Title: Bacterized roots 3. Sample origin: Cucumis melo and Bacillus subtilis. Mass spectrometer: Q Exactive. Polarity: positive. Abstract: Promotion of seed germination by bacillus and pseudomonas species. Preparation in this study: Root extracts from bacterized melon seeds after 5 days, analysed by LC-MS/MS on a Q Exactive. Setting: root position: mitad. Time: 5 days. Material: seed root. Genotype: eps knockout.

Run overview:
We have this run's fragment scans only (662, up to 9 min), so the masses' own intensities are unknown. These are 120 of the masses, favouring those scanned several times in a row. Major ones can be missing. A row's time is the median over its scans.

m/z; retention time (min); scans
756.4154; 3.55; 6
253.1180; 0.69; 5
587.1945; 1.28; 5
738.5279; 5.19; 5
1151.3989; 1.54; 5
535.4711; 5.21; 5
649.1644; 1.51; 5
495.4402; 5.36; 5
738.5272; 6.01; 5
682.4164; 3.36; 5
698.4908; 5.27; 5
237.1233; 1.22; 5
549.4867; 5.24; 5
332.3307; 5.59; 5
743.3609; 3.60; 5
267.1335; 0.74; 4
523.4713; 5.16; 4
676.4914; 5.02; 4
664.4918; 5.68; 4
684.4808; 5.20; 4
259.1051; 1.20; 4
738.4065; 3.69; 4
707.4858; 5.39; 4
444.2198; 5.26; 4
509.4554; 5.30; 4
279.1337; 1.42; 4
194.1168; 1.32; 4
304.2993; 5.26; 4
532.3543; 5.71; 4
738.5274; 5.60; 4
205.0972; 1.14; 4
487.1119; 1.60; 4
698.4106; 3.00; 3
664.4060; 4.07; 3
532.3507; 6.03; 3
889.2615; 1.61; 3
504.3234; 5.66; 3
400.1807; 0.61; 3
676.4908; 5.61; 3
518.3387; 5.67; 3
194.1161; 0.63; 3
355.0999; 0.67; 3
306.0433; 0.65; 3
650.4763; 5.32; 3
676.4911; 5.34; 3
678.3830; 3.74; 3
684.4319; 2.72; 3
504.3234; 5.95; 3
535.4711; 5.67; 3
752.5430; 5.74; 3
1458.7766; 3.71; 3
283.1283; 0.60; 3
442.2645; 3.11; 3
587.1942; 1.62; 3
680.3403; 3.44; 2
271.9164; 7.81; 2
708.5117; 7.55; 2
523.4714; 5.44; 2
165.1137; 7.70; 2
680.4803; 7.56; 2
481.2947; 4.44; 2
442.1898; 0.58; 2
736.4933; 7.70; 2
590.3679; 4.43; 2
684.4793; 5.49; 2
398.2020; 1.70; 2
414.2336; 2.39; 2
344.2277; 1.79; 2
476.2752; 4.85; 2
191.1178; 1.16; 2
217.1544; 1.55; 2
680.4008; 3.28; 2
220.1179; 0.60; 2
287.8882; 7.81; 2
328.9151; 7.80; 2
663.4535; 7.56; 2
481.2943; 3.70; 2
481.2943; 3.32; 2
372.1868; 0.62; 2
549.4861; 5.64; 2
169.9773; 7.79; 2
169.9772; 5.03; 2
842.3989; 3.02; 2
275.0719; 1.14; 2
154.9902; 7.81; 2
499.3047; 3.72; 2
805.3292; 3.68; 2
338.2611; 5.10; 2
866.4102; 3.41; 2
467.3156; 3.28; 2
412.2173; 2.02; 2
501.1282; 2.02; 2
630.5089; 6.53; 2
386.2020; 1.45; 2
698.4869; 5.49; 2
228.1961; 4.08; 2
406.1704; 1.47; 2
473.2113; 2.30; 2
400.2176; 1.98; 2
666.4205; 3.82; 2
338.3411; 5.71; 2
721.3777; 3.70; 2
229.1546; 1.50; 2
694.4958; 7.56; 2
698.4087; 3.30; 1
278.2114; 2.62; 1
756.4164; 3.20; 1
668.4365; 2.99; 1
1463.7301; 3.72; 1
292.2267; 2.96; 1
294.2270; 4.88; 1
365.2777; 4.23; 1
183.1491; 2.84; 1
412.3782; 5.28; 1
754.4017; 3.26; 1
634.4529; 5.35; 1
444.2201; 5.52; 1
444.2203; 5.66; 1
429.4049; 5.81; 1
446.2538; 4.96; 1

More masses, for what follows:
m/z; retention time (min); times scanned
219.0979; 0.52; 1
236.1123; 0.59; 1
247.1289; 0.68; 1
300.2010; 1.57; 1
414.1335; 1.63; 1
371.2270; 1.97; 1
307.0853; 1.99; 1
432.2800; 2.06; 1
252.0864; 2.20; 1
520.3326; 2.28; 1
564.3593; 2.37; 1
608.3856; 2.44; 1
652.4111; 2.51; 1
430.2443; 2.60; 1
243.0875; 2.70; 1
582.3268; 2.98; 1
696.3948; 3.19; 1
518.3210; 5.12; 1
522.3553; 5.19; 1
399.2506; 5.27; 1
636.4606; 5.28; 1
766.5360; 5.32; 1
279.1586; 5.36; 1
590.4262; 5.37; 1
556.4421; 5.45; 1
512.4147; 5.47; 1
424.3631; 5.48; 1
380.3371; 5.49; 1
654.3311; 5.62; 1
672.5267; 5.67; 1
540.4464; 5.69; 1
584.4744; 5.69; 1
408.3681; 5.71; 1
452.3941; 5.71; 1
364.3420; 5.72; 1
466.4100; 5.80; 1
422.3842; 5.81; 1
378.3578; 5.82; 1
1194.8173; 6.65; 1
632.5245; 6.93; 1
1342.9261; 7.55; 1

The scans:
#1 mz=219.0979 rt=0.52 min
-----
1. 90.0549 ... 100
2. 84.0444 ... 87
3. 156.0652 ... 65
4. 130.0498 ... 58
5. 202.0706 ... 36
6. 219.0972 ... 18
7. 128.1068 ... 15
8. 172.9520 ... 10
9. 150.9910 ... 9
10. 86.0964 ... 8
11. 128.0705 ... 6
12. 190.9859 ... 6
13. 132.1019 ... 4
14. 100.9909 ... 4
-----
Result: [M+H]+ of C8H14N2O5. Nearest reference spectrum Gamma-Glutamylalanine, CC(NC(=O)CCC(N)C(=O)O)C(=O)O; the fit is partial, so an isomer is as likely.

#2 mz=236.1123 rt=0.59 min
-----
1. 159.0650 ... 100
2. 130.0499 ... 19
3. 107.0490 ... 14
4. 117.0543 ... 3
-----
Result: [M+NH4]+ of C9H14O6; a weak lead is triacetin, CC(=O)OCC(COC(C)=O)OC(C)=O or something close to it.
Structure candidates for C9H14O6 [M+NH4]+, most likely first: triacetin, CC(=O)OCC(COC(C)=O)OC(C)=O (0.48); none of these (0.52)

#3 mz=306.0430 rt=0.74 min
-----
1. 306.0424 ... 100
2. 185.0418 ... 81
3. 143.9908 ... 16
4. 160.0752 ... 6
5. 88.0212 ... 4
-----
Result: [M+Na]+ of C9H17NO5S2, probably CN(C)C(=S)SC1OC(CO)C(O)C(O)C1O.
Structure candidates for C9H17NO5S2 [M+Na]+, most likely first: CN(C)C(=S)SC1OC(CO)C(O)C(O)C1O (0.75); none of these (0.25)

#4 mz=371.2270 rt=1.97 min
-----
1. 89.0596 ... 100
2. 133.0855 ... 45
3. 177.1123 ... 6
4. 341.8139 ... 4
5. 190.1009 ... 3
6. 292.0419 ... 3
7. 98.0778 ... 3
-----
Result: Assigned ions: 177.1123 C8H17O4+, 133.0855 C6H13O3+, 89.0596 C4H9O2+. C16H34O9, seen as [M+H]+; assigned to Octaethylene glycol, OCCOCCOCCOCCOCCOCCOCCOCCO.
Structure candidates for C16H34O9 [M+H]+, most likely first: Octaethylene glycol, OCCOCCOCCOCCOCCOCCOCCOCCO (0.91); none of these (0.09)

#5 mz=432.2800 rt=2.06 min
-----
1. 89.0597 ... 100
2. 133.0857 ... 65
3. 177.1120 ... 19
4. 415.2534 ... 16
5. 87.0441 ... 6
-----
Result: Assigned product ions: 133.0857 C6H13O3+, 89.0597 C4H9O2+. [M+NH4]+ of C18H38O10, probably Nonaethylene glycol, OCCOCCOCCOCCOCCOCCOCCOCCOCCO. Likely class: Organooxygen compounds.
Structure candidates for C18H38O10 [M+NH4]+, most likely first: Nonaethylene glycol, OCCOCCOCCOCCOCCOCCOCCOCCOCCO (0.88); none of these (0.12)

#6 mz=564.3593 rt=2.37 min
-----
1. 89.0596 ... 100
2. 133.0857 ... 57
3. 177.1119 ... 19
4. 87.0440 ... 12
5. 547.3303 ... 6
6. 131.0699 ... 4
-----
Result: Putatively dodecaethylene glycol (C24H50O13, [M+NH4]+): C(O)COCCOCCOCCOCCOCCOCCOCCOCCOCCOCCOCCO

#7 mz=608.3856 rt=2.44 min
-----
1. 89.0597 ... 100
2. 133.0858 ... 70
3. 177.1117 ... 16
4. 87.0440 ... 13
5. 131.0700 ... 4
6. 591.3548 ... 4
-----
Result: [M+NH4]+ of C26H54O14. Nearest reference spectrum HO-PEG13-OH, OCCOCCOCCOCCOCCOCCOCCOCCOCCOCCOCCOCCOCCO; the fit is partial, so an isomer is as likely.

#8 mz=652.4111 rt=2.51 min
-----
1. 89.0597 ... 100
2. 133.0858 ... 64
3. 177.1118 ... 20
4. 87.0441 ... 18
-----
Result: [M+NH4]+ of C28H58O15, probably HO-PEG14-OH, OCCOCCOCCOCCOCCOCCOCCOCCOCCOCCOCCOCCOCCOCCO.
Structure candidates for C28H58O15 [M+NH4]+, most likely first: HO-PEG14-OH, OCCOCCOCCOCCOCCOCCOCCOCCOCCOCCOCCOCCOCCOCCO (0.86); none of these (0.14)

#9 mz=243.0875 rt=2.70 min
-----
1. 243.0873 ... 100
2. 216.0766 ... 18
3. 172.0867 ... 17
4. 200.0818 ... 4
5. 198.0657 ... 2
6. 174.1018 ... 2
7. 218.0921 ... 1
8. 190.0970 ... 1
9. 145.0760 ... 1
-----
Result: The precursor loses CHN (hydrogen cyanide) to 216.0766. Putatively lumichrome (C12H10N4O2, [M+H]+): Cc1cc2nc3nc(O)nc(O)c3nc2cc1C

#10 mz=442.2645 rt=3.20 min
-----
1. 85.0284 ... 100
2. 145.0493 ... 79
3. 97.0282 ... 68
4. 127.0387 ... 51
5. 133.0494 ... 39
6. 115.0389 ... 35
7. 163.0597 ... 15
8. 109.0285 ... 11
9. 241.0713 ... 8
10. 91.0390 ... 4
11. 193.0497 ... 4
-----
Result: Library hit: 2-octoxy-6-[[(2S,3R,4S,5R)-3,4,5-trihydroxyoxan-2-yl]oxymethyl]oxane-3,4,5-triol; C19H36O10; [M+NH4]+; CCCCCCCCOC1OC(COC2OCC(O)C(O)C2O)C(O)C(O)C1O. Regioisomers cannot be ruled out by MS2.

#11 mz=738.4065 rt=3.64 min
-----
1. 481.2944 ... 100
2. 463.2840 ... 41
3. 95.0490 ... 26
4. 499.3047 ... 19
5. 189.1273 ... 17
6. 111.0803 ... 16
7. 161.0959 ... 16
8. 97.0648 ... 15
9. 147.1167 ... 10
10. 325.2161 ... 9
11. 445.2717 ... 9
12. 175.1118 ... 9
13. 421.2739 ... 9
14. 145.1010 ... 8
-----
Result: Fragment formulas: 481.2944 C30H41O5+, 189.1273 C13H17O+, 95.0490 C6H7O+. Putatively Cucurbitacin B 2-O-beta-D-glucoside (C38H56O13, [M+NH4]+): CC(=O)OC(C)(C)C=CC(=O)C(C)(O)C1C(O)CC2(C)C3CC=C4C(CC(OC5OC(CO)C(O)C(O)C5O)C(=O)C4(C)C)C3(C)C(=O)CC12C Stereochemistry is not determined.

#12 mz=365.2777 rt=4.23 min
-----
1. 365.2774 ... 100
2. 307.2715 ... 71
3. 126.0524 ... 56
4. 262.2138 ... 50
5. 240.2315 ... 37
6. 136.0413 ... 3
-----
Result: Fragments: 307.2715 C17H36N2NaO+, 262.2138 C15H29NNaO+, 240.2315 C15H30NO+, 126.0524 C4H9NNaO2+. Lauramidopropyl betaine, CCCCCCCCCCCC(=O)NCCC[N+](C)(C)CC(=O)[O-] or a close isomer (C19H38N2O3, [M+Na]+).

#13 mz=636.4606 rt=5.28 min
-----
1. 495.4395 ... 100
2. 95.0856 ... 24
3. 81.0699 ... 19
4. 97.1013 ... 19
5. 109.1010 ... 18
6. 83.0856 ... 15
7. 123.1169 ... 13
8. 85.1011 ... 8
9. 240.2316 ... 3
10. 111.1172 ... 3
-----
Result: Fragment formulas: 495.4395 C31H59O4+, 109.1010 C8H13+, 97.1013 C7H13+, 95.0856 C7H11+, 83.0856 C6H11+, 81.0699 C6H9+. Fragments are those of a phosphatidylethanolamine. Mass fits PE 28:0, C33H66NO8P, as [M+H]+. Sum composition; the individual chains are not resolved.

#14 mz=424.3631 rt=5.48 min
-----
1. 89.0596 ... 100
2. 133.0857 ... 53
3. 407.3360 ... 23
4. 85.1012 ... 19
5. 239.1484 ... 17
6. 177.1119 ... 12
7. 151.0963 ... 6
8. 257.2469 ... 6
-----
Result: Assigned ions: 407.3360 C22H47O6+, 239.1484 C10H23O6+, 85.1012 C6H13+. [M+NH4]+ of C22H46O6; probably Laureth-5, CCCCCCCCCCCCOCCOCCOCCOCCOCCO or a near isomer.

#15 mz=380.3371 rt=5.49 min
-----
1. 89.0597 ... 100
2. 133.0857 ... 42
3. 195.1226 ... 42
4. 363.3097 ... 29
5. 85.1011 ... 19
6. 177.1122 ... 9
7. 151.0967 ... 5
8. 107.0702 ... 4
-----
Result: [M+NH4]+ of C20H42O5; probably 3,6,9,12-Tetraoxatetracosan-1-ol, CCCCCCCCCCCCOCCOCCOCCOCCO or a near isomer. Likely class: Organooxygen compounds.

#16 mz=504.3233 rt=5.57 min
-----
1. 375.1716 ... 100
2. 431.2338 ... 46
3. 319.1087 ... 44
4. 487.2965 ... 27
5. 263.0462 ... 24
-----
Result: Assigned product ions: 431.2338 C25H36O4P+, 375.1716 C21H28O4P+. [M+NH4]+ of C29H43O4P; best candidate, uncertain: CC(C)(C)c1cc2c(c(C(C)(C)C)c1)OP(=O)(O)Oc1c(cc(C(C)(C)C)cc1C(C)(C)C)C2.
Structure candidates for C29H43O4P [M+NH4]+, most likely first: CC(C)(C)c1cc2c(c(C(C)(C)C)c1)OP(=O)(O)Oc1c(cc(C(C)(C)C)cc1C(C)(C)C)C2 (0.63); none of these (0.37)

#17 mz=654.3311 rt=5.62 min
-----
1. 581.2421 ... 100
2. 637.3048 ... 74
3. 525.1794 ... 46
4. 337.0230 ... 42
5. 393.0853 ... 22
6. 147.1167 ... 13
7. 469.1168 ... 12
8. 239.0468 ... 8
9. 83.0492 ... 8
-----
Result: Peaks explained: 637.3048 C33H51O8P2+, 581.2421 C29H43O8P2+. [M+NH4]+ of C33H50O8P2; best candidate, uncertain: CC(C)(C)c1ccc(OP2(=O)OCC3(CO2)COP(=O)(Oc2ccc(C(C)(C)C)cc2C(C)(C)C)OC3)c(C(C)(C)C)c1. Likely class: Organic phosphoric acids and derivatives.
Structure candidates for C33H50O8P2 [M+NH4]+, most likely first: CC(C)(C)c1ccc(OP2(=O)OCC3(CO2)COP(=O)(Oc2ccc(C(C)(C)C)cc2C(C)(C)C)OC3)c(C(C)(C)C)c1 (0.66); none of these (0.34)

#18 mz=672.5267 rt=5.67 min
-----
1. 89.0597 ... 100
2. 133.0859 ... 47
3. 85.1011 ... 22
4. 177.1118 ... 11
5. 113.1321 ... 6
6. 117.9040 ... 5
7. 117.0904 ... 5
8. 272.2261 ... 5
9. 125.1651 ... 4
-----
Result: [M+NH4]+ of C34H70O11; a weak lead is CCCCCCCCCCCCCCOCCOCCOCCOCCOCCOCCOCCOCCOCCOCCO or something close to it. This scan alone may not settle the call.

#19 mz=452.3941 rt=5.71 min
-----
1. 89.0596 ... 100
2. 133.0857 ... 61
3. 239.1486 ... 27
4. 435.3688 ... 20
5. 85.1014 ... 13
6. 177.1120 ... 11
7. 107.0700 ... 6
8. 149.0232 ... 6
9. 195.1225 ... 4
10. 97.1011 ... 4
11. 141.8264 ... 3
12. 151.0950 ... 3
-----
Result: Fragments: 435.3688 C24H51O6+, 239.1486 C10H23O6+. [M+NH4]+ of C24H50O6; probably CCCCCCCCCCCCCCOCCOCCOCCOCCOCCO or a near isomer. Likely class: Organooxygen compounds.

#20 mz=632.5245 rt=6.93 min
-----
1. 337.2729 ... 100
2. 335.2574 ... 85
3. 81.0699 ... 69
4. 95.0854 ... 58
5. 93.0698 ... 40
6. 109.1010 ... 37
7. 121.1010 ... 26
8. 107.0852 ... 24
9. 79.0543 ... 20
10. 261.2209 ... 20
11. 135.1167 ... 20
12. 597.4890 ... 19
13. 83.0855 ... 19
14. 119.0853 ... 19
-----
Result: Fragments: 337.2729 C21H37O3+, 335.2574 C21H35O3+, 95.0854 C7H11+, 81.0699 C6H9+. Lipid: DG 18:2_18:3 (C39H66O5, [M+NH4]+).

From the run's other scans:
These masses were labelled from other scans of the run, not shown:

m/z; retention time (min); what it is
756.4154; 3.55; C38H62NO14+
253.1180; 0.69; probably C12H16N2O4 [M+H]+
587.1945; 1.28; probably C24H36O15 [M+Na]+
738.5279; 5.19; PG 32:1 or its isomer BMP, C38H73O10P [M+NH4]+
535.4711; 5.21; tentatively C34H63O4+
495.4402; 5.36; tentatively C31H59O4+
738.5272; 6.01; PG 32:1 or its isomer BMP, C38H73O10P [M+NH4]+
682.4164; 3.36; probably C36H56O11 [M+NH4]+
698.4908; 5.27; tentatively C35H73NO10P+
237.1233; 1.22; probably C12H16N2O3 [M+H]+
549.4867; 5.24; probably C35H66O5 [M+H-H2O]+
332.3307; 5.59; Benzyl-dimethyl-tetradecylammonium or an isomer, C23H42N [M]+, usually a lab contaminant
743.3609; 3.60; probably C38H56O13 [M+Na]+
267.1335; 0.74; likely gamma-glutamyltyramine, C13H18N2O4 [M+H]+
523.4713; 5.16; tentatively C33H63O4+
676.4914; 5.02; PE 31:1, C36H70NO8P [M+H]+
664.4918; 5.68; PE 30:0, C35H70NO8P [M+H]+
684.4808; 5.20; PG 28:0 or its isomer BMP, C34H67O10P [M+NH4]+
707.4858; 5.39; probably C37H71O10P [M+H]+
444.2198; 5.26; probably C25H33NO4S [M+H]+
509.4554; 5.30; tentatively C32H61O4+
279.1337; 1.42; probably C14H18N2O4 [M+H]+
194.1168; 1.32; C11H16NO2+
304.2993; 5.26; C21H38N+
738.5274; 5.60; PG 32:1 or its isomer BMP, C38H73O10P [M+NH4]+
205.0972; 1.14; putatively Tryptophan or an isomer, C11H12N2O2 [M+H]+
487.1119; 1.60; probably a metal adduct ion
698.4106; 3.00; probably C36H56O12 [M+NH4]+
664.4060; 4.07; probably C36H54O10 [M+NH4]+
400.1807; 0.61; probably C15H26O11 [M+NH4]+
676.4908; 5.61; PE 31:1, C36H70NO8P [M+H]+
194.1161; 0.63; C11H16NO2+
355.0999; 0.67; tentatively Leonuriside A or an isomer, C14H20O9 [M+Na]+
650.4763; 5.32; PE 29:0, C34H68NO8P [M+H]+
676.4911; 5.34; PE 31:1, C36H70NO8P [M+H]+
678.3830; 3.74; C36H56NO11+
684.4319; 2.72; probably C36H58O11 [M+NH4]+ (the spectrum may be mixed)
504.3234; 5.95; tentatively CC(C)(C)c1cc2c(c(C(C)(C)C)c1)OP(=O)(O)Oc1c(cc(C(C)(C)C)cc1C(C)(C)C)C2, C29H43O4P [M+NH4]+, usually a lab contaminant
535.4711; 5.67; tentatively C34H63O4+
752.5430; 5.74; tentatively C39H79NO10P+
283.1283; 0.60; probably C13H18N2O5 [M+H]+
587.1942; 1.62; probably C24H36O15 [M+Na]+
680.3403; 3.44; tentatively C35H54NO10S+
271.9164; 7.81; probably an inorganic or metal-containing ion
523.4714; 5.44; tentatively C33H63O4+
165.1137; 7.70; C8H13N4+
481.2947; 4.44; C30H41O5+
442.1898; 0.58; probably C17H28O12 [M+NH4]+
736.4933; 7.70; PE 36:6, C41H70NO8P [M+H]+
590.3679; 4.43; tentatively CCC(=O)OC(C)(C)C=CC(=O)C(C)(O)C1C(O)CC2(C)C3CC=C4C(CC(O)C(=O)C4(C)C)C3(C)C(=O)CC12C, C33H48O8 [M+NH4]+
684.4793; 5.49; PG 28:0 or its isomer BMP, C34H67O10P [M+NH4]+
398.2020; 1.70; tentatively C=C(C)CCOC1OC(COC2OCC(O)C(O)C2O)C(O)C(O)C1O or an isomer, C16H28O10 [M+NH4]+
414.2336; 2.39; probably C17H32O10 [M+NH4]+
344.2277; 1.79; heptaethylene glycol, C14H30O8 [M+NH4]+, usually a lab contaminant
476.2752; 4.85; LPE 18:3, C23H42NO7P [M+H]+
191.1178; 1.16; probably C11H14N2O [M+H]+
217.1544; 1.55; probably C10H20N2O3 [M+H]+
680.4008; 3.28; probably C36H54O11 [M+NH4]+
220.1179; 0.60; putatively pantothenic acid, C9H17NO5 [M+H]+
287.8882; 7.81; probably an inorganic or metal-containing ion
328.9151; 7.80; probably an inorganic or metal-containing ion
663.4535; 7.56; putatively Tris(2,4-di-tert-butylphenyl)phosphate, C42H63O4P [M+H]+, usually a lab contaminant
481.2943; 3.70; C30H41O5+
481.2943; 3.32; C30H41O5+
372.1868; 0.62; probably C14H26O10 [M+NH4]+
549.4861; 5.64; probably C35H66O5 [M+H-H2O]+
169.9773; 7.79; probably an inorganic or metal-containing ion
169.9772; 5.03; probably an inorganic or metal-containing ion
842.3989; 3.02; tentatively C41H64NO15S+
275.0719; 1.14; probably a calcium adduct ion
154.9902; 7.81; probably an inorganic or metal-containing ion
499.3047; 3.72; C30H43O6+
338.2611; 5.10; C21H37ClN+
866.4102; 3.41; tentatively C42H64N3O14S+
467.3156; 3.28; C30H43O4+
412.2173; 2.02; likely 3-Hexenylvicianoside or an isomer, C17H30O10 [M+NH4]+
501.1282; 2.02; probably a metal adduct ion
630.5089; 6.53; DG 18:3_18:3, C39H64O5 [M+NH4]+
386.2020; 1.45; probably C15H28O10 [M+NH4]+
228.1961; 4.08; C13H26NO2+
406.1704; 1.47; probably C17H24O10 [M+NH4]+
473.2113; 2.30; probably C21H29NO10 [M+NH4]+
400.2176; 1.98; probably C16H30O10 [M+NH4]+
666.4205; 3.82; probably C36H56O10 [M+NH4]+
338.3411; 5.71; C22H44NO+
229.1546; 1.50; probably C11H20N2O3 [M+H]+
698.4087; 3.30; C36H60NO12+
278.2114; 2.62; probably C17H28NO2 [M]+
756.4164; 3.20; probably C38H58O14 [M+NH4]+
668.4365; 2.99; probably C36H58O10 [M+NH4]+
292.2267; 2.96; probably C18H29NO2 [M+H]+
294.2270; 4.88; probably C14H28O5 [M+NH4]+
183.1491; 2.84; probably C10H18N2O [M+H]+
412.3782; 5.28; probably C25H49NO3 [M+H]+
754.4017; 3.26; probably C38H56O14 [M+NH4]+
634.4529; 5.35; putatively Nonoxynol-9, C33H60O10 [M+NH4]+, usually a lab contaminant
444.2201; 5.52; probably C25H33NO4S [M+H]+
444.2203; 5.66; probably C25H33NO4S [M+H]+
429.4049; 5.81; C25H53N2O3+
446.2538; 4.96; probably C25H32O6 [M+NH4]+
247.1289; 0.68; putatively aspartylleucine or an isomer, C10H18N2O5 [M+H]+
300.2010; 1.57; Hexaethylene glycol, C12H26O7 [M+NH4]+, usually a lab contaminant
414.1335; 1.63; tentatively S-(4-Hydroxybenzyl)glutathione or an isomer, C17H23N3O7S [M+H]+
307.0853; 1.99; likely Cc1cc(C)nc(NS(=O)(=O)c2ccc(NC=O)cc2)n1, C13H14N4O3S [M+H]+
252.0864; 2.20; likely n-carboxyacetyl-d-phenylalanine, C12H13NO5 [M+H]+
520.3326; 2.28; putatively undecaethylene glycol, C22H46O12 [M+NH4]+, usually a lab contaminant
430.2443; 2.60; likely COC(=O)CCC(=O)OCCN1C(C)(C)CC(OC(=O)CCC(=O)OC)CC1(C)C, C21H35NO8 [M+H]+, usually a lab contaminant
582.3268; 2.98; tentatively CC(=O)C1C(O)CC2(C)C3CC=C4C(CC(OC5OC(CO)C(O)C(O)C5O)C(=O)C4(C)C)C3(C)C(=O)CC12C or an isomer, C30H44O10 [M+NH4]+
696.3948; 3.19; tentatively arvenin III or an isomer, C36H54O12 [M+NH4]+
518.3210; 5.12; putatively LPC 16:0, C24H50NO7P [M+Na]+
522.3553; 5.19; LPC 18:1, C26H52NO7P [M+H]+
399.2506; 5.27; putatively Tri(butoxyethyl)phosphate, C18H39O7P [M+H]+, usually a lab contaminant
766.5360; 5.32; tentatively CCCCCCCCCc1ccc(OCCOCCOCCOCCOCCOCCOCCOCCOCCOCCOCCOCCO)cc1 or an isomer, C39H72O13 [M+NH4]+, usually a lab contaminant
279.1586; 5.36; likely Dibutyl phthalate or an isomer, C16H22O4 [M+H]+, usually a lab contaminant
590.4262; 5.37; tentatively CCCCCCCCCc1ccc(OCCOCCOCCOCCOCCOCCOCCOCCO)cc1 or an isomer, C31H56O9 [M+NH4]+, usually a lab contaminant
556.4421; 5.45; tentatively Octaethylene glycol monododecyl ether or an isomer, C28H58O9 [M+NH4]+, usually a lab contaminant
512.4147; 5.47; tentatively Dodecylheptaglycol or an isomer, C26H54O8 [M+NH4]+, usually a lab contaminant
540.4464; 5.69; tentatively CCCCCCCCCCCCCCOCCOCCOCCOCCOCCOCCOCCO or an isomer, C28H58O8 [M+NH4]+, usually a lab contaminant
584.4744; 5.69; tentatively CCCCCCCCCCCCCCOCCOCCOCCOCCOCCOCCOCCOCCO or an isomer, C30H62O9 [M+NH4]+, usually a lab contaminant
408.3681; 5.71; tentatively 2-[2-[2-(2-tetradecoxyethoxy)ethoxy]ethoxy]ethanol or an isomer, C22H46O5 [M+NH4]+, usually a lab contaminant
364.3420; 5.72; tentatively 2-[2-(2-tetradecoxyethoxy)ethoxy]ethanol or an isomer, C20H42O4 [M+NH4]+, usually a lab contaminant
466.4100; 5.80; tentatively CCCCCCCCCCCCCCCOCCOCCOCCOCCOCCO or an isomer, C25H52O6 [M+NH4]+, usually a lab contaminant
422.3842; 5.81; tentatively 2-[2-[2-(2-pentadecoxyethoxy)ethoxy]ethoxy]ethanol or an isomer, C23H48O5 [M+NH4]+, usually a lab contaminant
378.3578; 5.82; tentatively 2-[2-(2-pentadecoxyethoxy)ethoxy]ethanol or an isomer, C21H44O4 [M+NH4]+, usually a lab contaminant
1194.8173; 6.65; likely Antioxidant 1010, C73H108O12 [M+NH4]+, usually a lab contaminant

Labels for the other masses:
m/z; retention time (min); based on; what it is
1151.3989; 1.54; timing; probably [2M+Na]+ of the molecule that gives 587.1942 (C24H36O15)
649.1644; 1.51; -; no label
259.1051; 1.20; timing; probably [M+Na]+ of the molecule that gives 237.1233 (C12H16N2O3)
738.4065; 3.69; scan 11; putatively Cucurbitacin B 2-O-beta-D-glucoside or an isomer, C38H56O13 [M+NH4]+
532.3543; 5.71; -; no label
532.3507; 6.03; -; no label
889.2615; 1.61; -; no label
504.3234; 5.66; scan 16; tentatively CC(C)(C)c1cc2c(c(C(C)(C)C)c1)OP(=O)(O)Oc1c(cc(C(C)(C)C)cc1C(C)(C)C)C2, C29H43O4P [M+NH4]+, usually a lab contaminant
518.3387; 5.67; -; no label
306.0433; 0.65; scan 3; likely CN(C)C(=S)SC1OC(CO)C(O)C(O)C1O, C9H17NO5S2 [M+Na]+
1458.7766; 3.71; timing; probably [2M+NH4]+ of the molecule that gives 738.4065 (putatively Cucurbitacin B 2-O-beta-D-glucoside or an isomer)
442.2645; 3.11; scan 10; putatively 2-octoxy-6-[[(2S,3R,4S,5R)-3,4,5-trihydroxyoxan-2-yl]oxymethyl]oxane-3,4,5-triol or an isomer, C19H36O10 [M+NH4]+
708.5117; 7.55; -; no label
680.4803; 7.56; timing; probably [M+NH4]+ of the molecule that gives 663.4535 (putatively Tris(2,4-di-tert-butylphenyl)phosphate), usually a lab contaminant
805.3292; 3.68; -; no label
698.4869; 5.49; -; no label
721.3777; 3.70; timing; probably [M+H]+ of the molecule that gives 738.4065 (putatively Cucurbitacin B 2-O-beta-D-glucoside or an isomer)
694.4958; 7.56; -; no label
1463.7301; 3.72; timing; probably [2M+Na]+ of the molecule that gives 738.4065 (putatively Cucurbitacin B 2-O-beta-D-glucoside or an isomer)
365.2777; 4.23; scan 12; Lauramidopropyl betaine or an isomer, C19H38N2O3 [M+Na]+, usually a lab contaminant
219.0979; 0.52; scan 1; tentatively Gamma-Glutamylalanine or an isomer, C8H14N2O5 [M+H]+
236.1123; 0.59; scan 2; tentatively triacetin or an isomer, C9H14O6 [M+NH4]+
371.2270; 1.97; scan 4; Octaethylene glycol, C16H34O9 [M+H]+, usually a lab contaminant
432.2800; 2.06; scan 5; likely Nonaethylene glycol, C18H38O10 [M+NH4]+, usually a lab contaminant
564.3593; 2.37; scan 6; putatively dodecaethylene glycol, C24H50O13 [M+NH4]+, usually a lab contaminant
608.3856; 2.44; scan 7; tentatively HO-PEG13-OH or an isomer, C26H54O14 [M+NH4]+, usually a lab contaminant
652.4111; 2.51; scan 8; likely HO-PEG14-OH, C28H58O15 [M+NH4]+, usually a lab contaminant
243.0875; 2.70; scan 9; putatively lumichrome, C12H10N4O2 [M+H]+
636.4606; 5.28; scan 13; PE 28:0, C33H66NO8P [M+H]+
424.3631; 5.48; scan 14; likely Laureth-5 or an isomer, C22H46O6 [M+NH4]+, usually a lab contaminant
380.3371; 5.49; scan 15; likely 3,6,9,12-Tetraoxatetracosan-1-ol or an isomer, C20H42O5 [M+NH4]+, usually a lab contaminant
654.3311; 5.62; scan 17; tentatively CC(C)(C)c1ccc(OP2(=O)OCC3(CO2)COP(=O)(Oc2ccc(C(C)(C)C)cc2C(C)(C)C)OC3)c(C(C)(C)C)c1, C33H50O8P2 [M+NH4]+, usually a lab contaminant
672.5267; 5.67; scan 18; tentatively CCCCCCCCCCCCCCOCCOCCOCCOCCOCCOCCOCCOCCOCCOCCO or an isomer, C34H70O11 [M+NH4]+, usually a lab contaminant
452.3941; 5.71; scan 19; likely CCCCCCCCCCCCCCOCCOCCOCCOCCOCCO or an isomer, C24H50O6 [M+NH4]+, usually a lab contaminant
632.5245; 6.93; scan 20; DG 18:2_18:3, C39H66O5 [M+NH4]+
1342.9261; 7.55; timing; probably [2M+NH4]+ of the molecule that gives 663.4535 (putatively Tris(2,4-di-tert-butylphenyl)phosphate), usually a lab contaminant

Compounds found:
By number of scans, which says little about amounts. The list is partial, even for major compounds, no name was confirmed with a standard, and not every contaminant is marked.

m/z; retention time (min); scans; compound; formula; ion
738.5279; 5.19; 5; PG 32:1 or its isomer BMP; C38H73O10P; [M+NH4]+
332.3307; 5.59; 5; Benzyl-dimethyl-tetradecylammonium or an isomer, usually a lab contaminant; C23H42N; [M]+
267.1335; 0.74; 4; likely gamma-glutamyltyramine; C13H18N2O4; [M+H]+
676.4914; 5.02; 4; PE 31:1; C36H70NO8P; [M+H]+
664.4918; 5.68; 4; PE 30:0; C35H70NO8P; [M+H]+
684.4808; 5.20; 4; PG 28:0 or its isomer BMP; C34H67O10P; [M+NH4]+
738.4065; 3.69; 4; putatively Cucurbitacin B 2-O-beta-D-glucoside or an isomer; C38H56O13; [M+NH4]+
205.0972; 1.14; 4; putatively Tryptophan or an isomer; C11H12N2O2; [M+H]+
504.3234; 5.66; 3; tentatively CC(C)(C)c1cc2c(c(C(C)(C)C)c1)OP(=O)(O)Oc1c(cc(C(C)(C)C)cc1C(C)(C)C)C2, usually a lab contaminant; C29H43O4P; [M+NH4]+
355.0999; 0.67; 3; tentatively Leonuriside A or an isomer; C14H20O9; [M+Na]+
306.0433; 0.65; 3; likely CN(C)C(=S)SC1OC(CO)C(O)C(O)C1O; C9H17NO5S2; [M+Na]+
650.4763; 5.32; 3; PE 29:0; C34H68NO8P; [M+H]+
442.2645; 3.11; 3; putatively 2-octoxy-6-[[(2S,3R,4S,5R)-3,4,5-trihydroxyoxan-2-yl]oxymethyl]oxane-3,4,5-triol or an isomer; C19H36O10; [M+NH4]+
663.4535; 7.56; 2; putatively Tris(2,4-di-tert-butylphenyl)phosphate, usually a lab contaminant; C42H63O4P; [M+H]+
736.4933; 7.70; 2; PE 36:6; C41H70NO8P; [M+H]+
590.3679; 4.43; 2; tentatively CCC(=O)OC(C)(C)C=CC(=O)C(C)(O)C1C(O)CC2(C)C3CC=C4C(CC(O)C(=O)C4(C)C)C3(C)C(=O)CC12C; C33H48O8; [M+NH4]+
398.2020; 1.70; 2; tentatively C=C(C)CCOC1OC(COC2OCC(O)C(O)C2O)C(O)C(O)C1O or an isomer; C16H28O10; [M+NH4]+
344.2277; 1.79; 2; heptaethylene glycol, usually a lab contaminant; C14H30O8; [M+NH4]+
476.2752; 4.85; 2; LPE 18:3; C23H42NO7P; [M+H]+
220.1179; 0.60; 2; putatively pantothenic acid; C9H17NO5; [M+H]+
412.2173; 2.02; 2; likely 3-Hexenylvicianoside or an isomer; C17H30O10; [M+NH4]+
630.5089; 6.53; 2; DG 18:3_18:3; C39H64O5; [M+NH4]+
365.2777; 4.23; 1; Lauramidopropyl betaine or an isomer, usually a lab contaminant; C19H38N2O3; [M+Na]+
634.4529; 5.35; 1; putatively Nonoxynol-9, usually a lab contaminant; C33H60O10; [M+NH4]+
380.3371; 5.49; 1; likely 3,6,9,12-Tetraoxatetracosan-1-ol or an isomer, usually a lab contaminant; C20H42O5; [M+NH4]+
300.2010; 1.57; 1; Hexaethylene glycol, usually a lab contaminant; C12H26O7; [M+NH4]+
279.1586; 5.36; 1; likely Dibutyl phthalate or an isomer, usually a lab contaminant; C16H22O4; [M+H]+
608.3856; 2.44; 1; tentatively HO-PEG13-OH or an isomer, usually a lab contaminant; C26H54O14; [M+NH4]+
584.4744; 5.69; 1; tentatively CCCCCCCCCCCCCCOCCOCCOCCOCCOCCOCCOCCOCCO or an isomer, usually a lab contaminant; C30H62O9; [M+NH4]+
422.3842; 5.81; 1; tentatively 2-[2-[2-(2-pentadecoxyethoxy)ethoxy]ethoxy]ethanol or an isomer, usually a lab contaminant; C23H48O5; [M+NH4]+
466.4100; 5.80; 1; tentatively CCCCCCCCCCCCCCCOCCOCCOCCOCCOCCO or an isomer, usually a lab contaminant; C25H52O6; [M+NH4]+
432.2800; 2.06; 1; likely Nonaethylene glycol, usually a lab contaminant; C18H38O10; [M+NH4]+
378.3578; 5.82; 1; tentatively 2-[2-(2-pentadecoxyethoxy)ethoxy]ethanol or an isomer, usually a lab contaminant; C21H44O4; [M+NH4]+
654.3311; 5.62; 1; tentatively CC(C)(C)c1ccc(OP2(=O)OCC3(CO2)COP(=O)(Oc2ccc(C(C)(C)C)cc2C(C)(C)C)OC3)c(C(C)(C)C)c1, usually a lab contaminant; C33H50O8P2; [M+NH4]+
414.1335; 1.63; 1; tentatively S-(4-Hydroxybenzyl)glutathione or an isomer; C17H23N3O7S; [M+H]+
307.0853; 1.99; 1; likely Cc1cc(C)nc(NS(=O)(=O)c2ccc(NC=O)cc2)n1; C13H14N4O3S; [M+H]+
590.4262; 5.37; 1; tentatively CCCCCCCCCc1ccc(OCCOCCOCCOCCOCCOCCOCCOCCO)cc1 or an isomer, usually a lab contaminant; C31H56O9; [M+NH4]+
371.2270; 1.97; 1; Octaethylene glycol, usually a lab contaminant; C16H34O9; [M+H]+
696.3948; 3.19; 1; tentatively arvenin III or an isomer; C36H54O12; [M+NH4]+
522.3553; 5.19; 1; LPC 18:1; C26H52NO7P; [M+H]+
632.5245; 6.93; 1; DG 18:2_18:3; C39H66O5; [M+NH4]+
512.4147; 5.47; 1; tentatively Dodecylheptaglycol or an isomer, usually a lab contaminant; C26H54O8; [M+NH4]+
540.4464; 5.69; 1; tentatively CCCCCCCCCCCCCCOCCOCCOCCOCCOCCOCCOCCO or an isomer, usually a lab contaminant; C28H58O8; [M+NH4]+
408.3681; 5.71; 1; tentatively 2-[2-[2-(2-tetradecoxyethoxy)ethoxy]ethoxy]ethanol or an isomer, usually a lab contaminant; C22H46O5; [M+NH4]+
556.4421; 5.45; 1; tentatively Octaethylene glycol monododecyl ether or an isomer, usually a lab contaminant; C28H58O9; [M+NH4]+
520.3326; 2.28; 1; putatively undecaethylene glycol, usually a lab contaminant; C22H46O12; [M+NH4]+
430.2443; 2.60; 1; likely COC(=O)CCC(=O)OCCN1C(C)(C)CC(OC(=O)CCC(=O)OC)CC1(C)C, usually a lab contaminant; C21H35NO8; [M+H]+
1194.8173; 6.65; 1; likely Antioxidant 1010, usually a lab contaminant; C73H108O12; [M+NH4]+
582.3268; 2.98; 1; tentatively CC(=O)C1C(O)CC2(C)C3CC=C4C(CC(OC5OC(CO)C(O)C(O)C5O)C(=O)C4(C)C)C3(C)C(=O)CC12C or an isomer; C30H44O10; [M+NH4]+
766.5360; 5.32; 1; tentatively CCCCCCCCCc1ccc(OCCOCCOCCOCCOCCOCCOCCOCCOCCOCCOCCOCCO)cc1 or an isomer, usually a lab contaminant; C39H72O13; [M+NH4]+
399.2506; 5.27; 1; putatively Tri(butoxyethyl)phosphate, usually a lab contaminant; C18H39O7P; [M+H]+
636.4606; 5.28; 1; PE 28:0; C33H66NO8P; [M+H]+
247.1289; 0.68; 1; putatively aspartylleucine or an isomer; C10H18N2O5; [M+H]+
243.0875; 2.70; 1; putatively lumichrome; C12H10N4O2; [M+H]+
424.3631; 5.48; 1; likely Laureth-5 or an isomer, usually a lab contaminant; C22H46O6; [M+NH4]+
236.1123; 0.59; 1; tentatively triacetin or an isomer; C9H14O6; [M+NH4]+
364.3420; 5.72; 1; tentatively 2-[2-(2-tetradecoxyethoxy)ethoxy]ethanol or an isomer, usually a lab contaminant; C20H42O4; [M+NH4]+
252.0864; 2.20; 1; likely n-carboxyacetyl-d-phenylalanine; C12H13NO5; [M+H]+
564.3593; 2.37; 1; putatively dodecaethylene glycol, usually a lab contaminant; C24H50O13; [M+NH4]+
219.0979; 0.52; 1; tentatively Gamma-Glutamylalanine or an isomer; C8H14N2O5; [M+H]+
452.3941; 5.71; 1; likely CCCCCCCCCCCCCCOCCOCCOCCOCCOCCO or an isomer, usually a lab contaminant; C24H50O6; [M+NH4]+
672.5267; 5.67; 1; tentatively CCCCCCCCCCCCCCOCCOCCOCCOCCOCCOCCOCCOCCOCCOCCO or an isomer, usually a lab contaminant; C34H70O11; [M+NH4]+
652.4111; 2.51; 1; likely HO-PEG14-OH, usually a lab contaminant; C28H58O15; [M+NH4]+
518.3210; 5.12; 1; putatively LPC 16:0; C24H50NO7P; [M+Na]+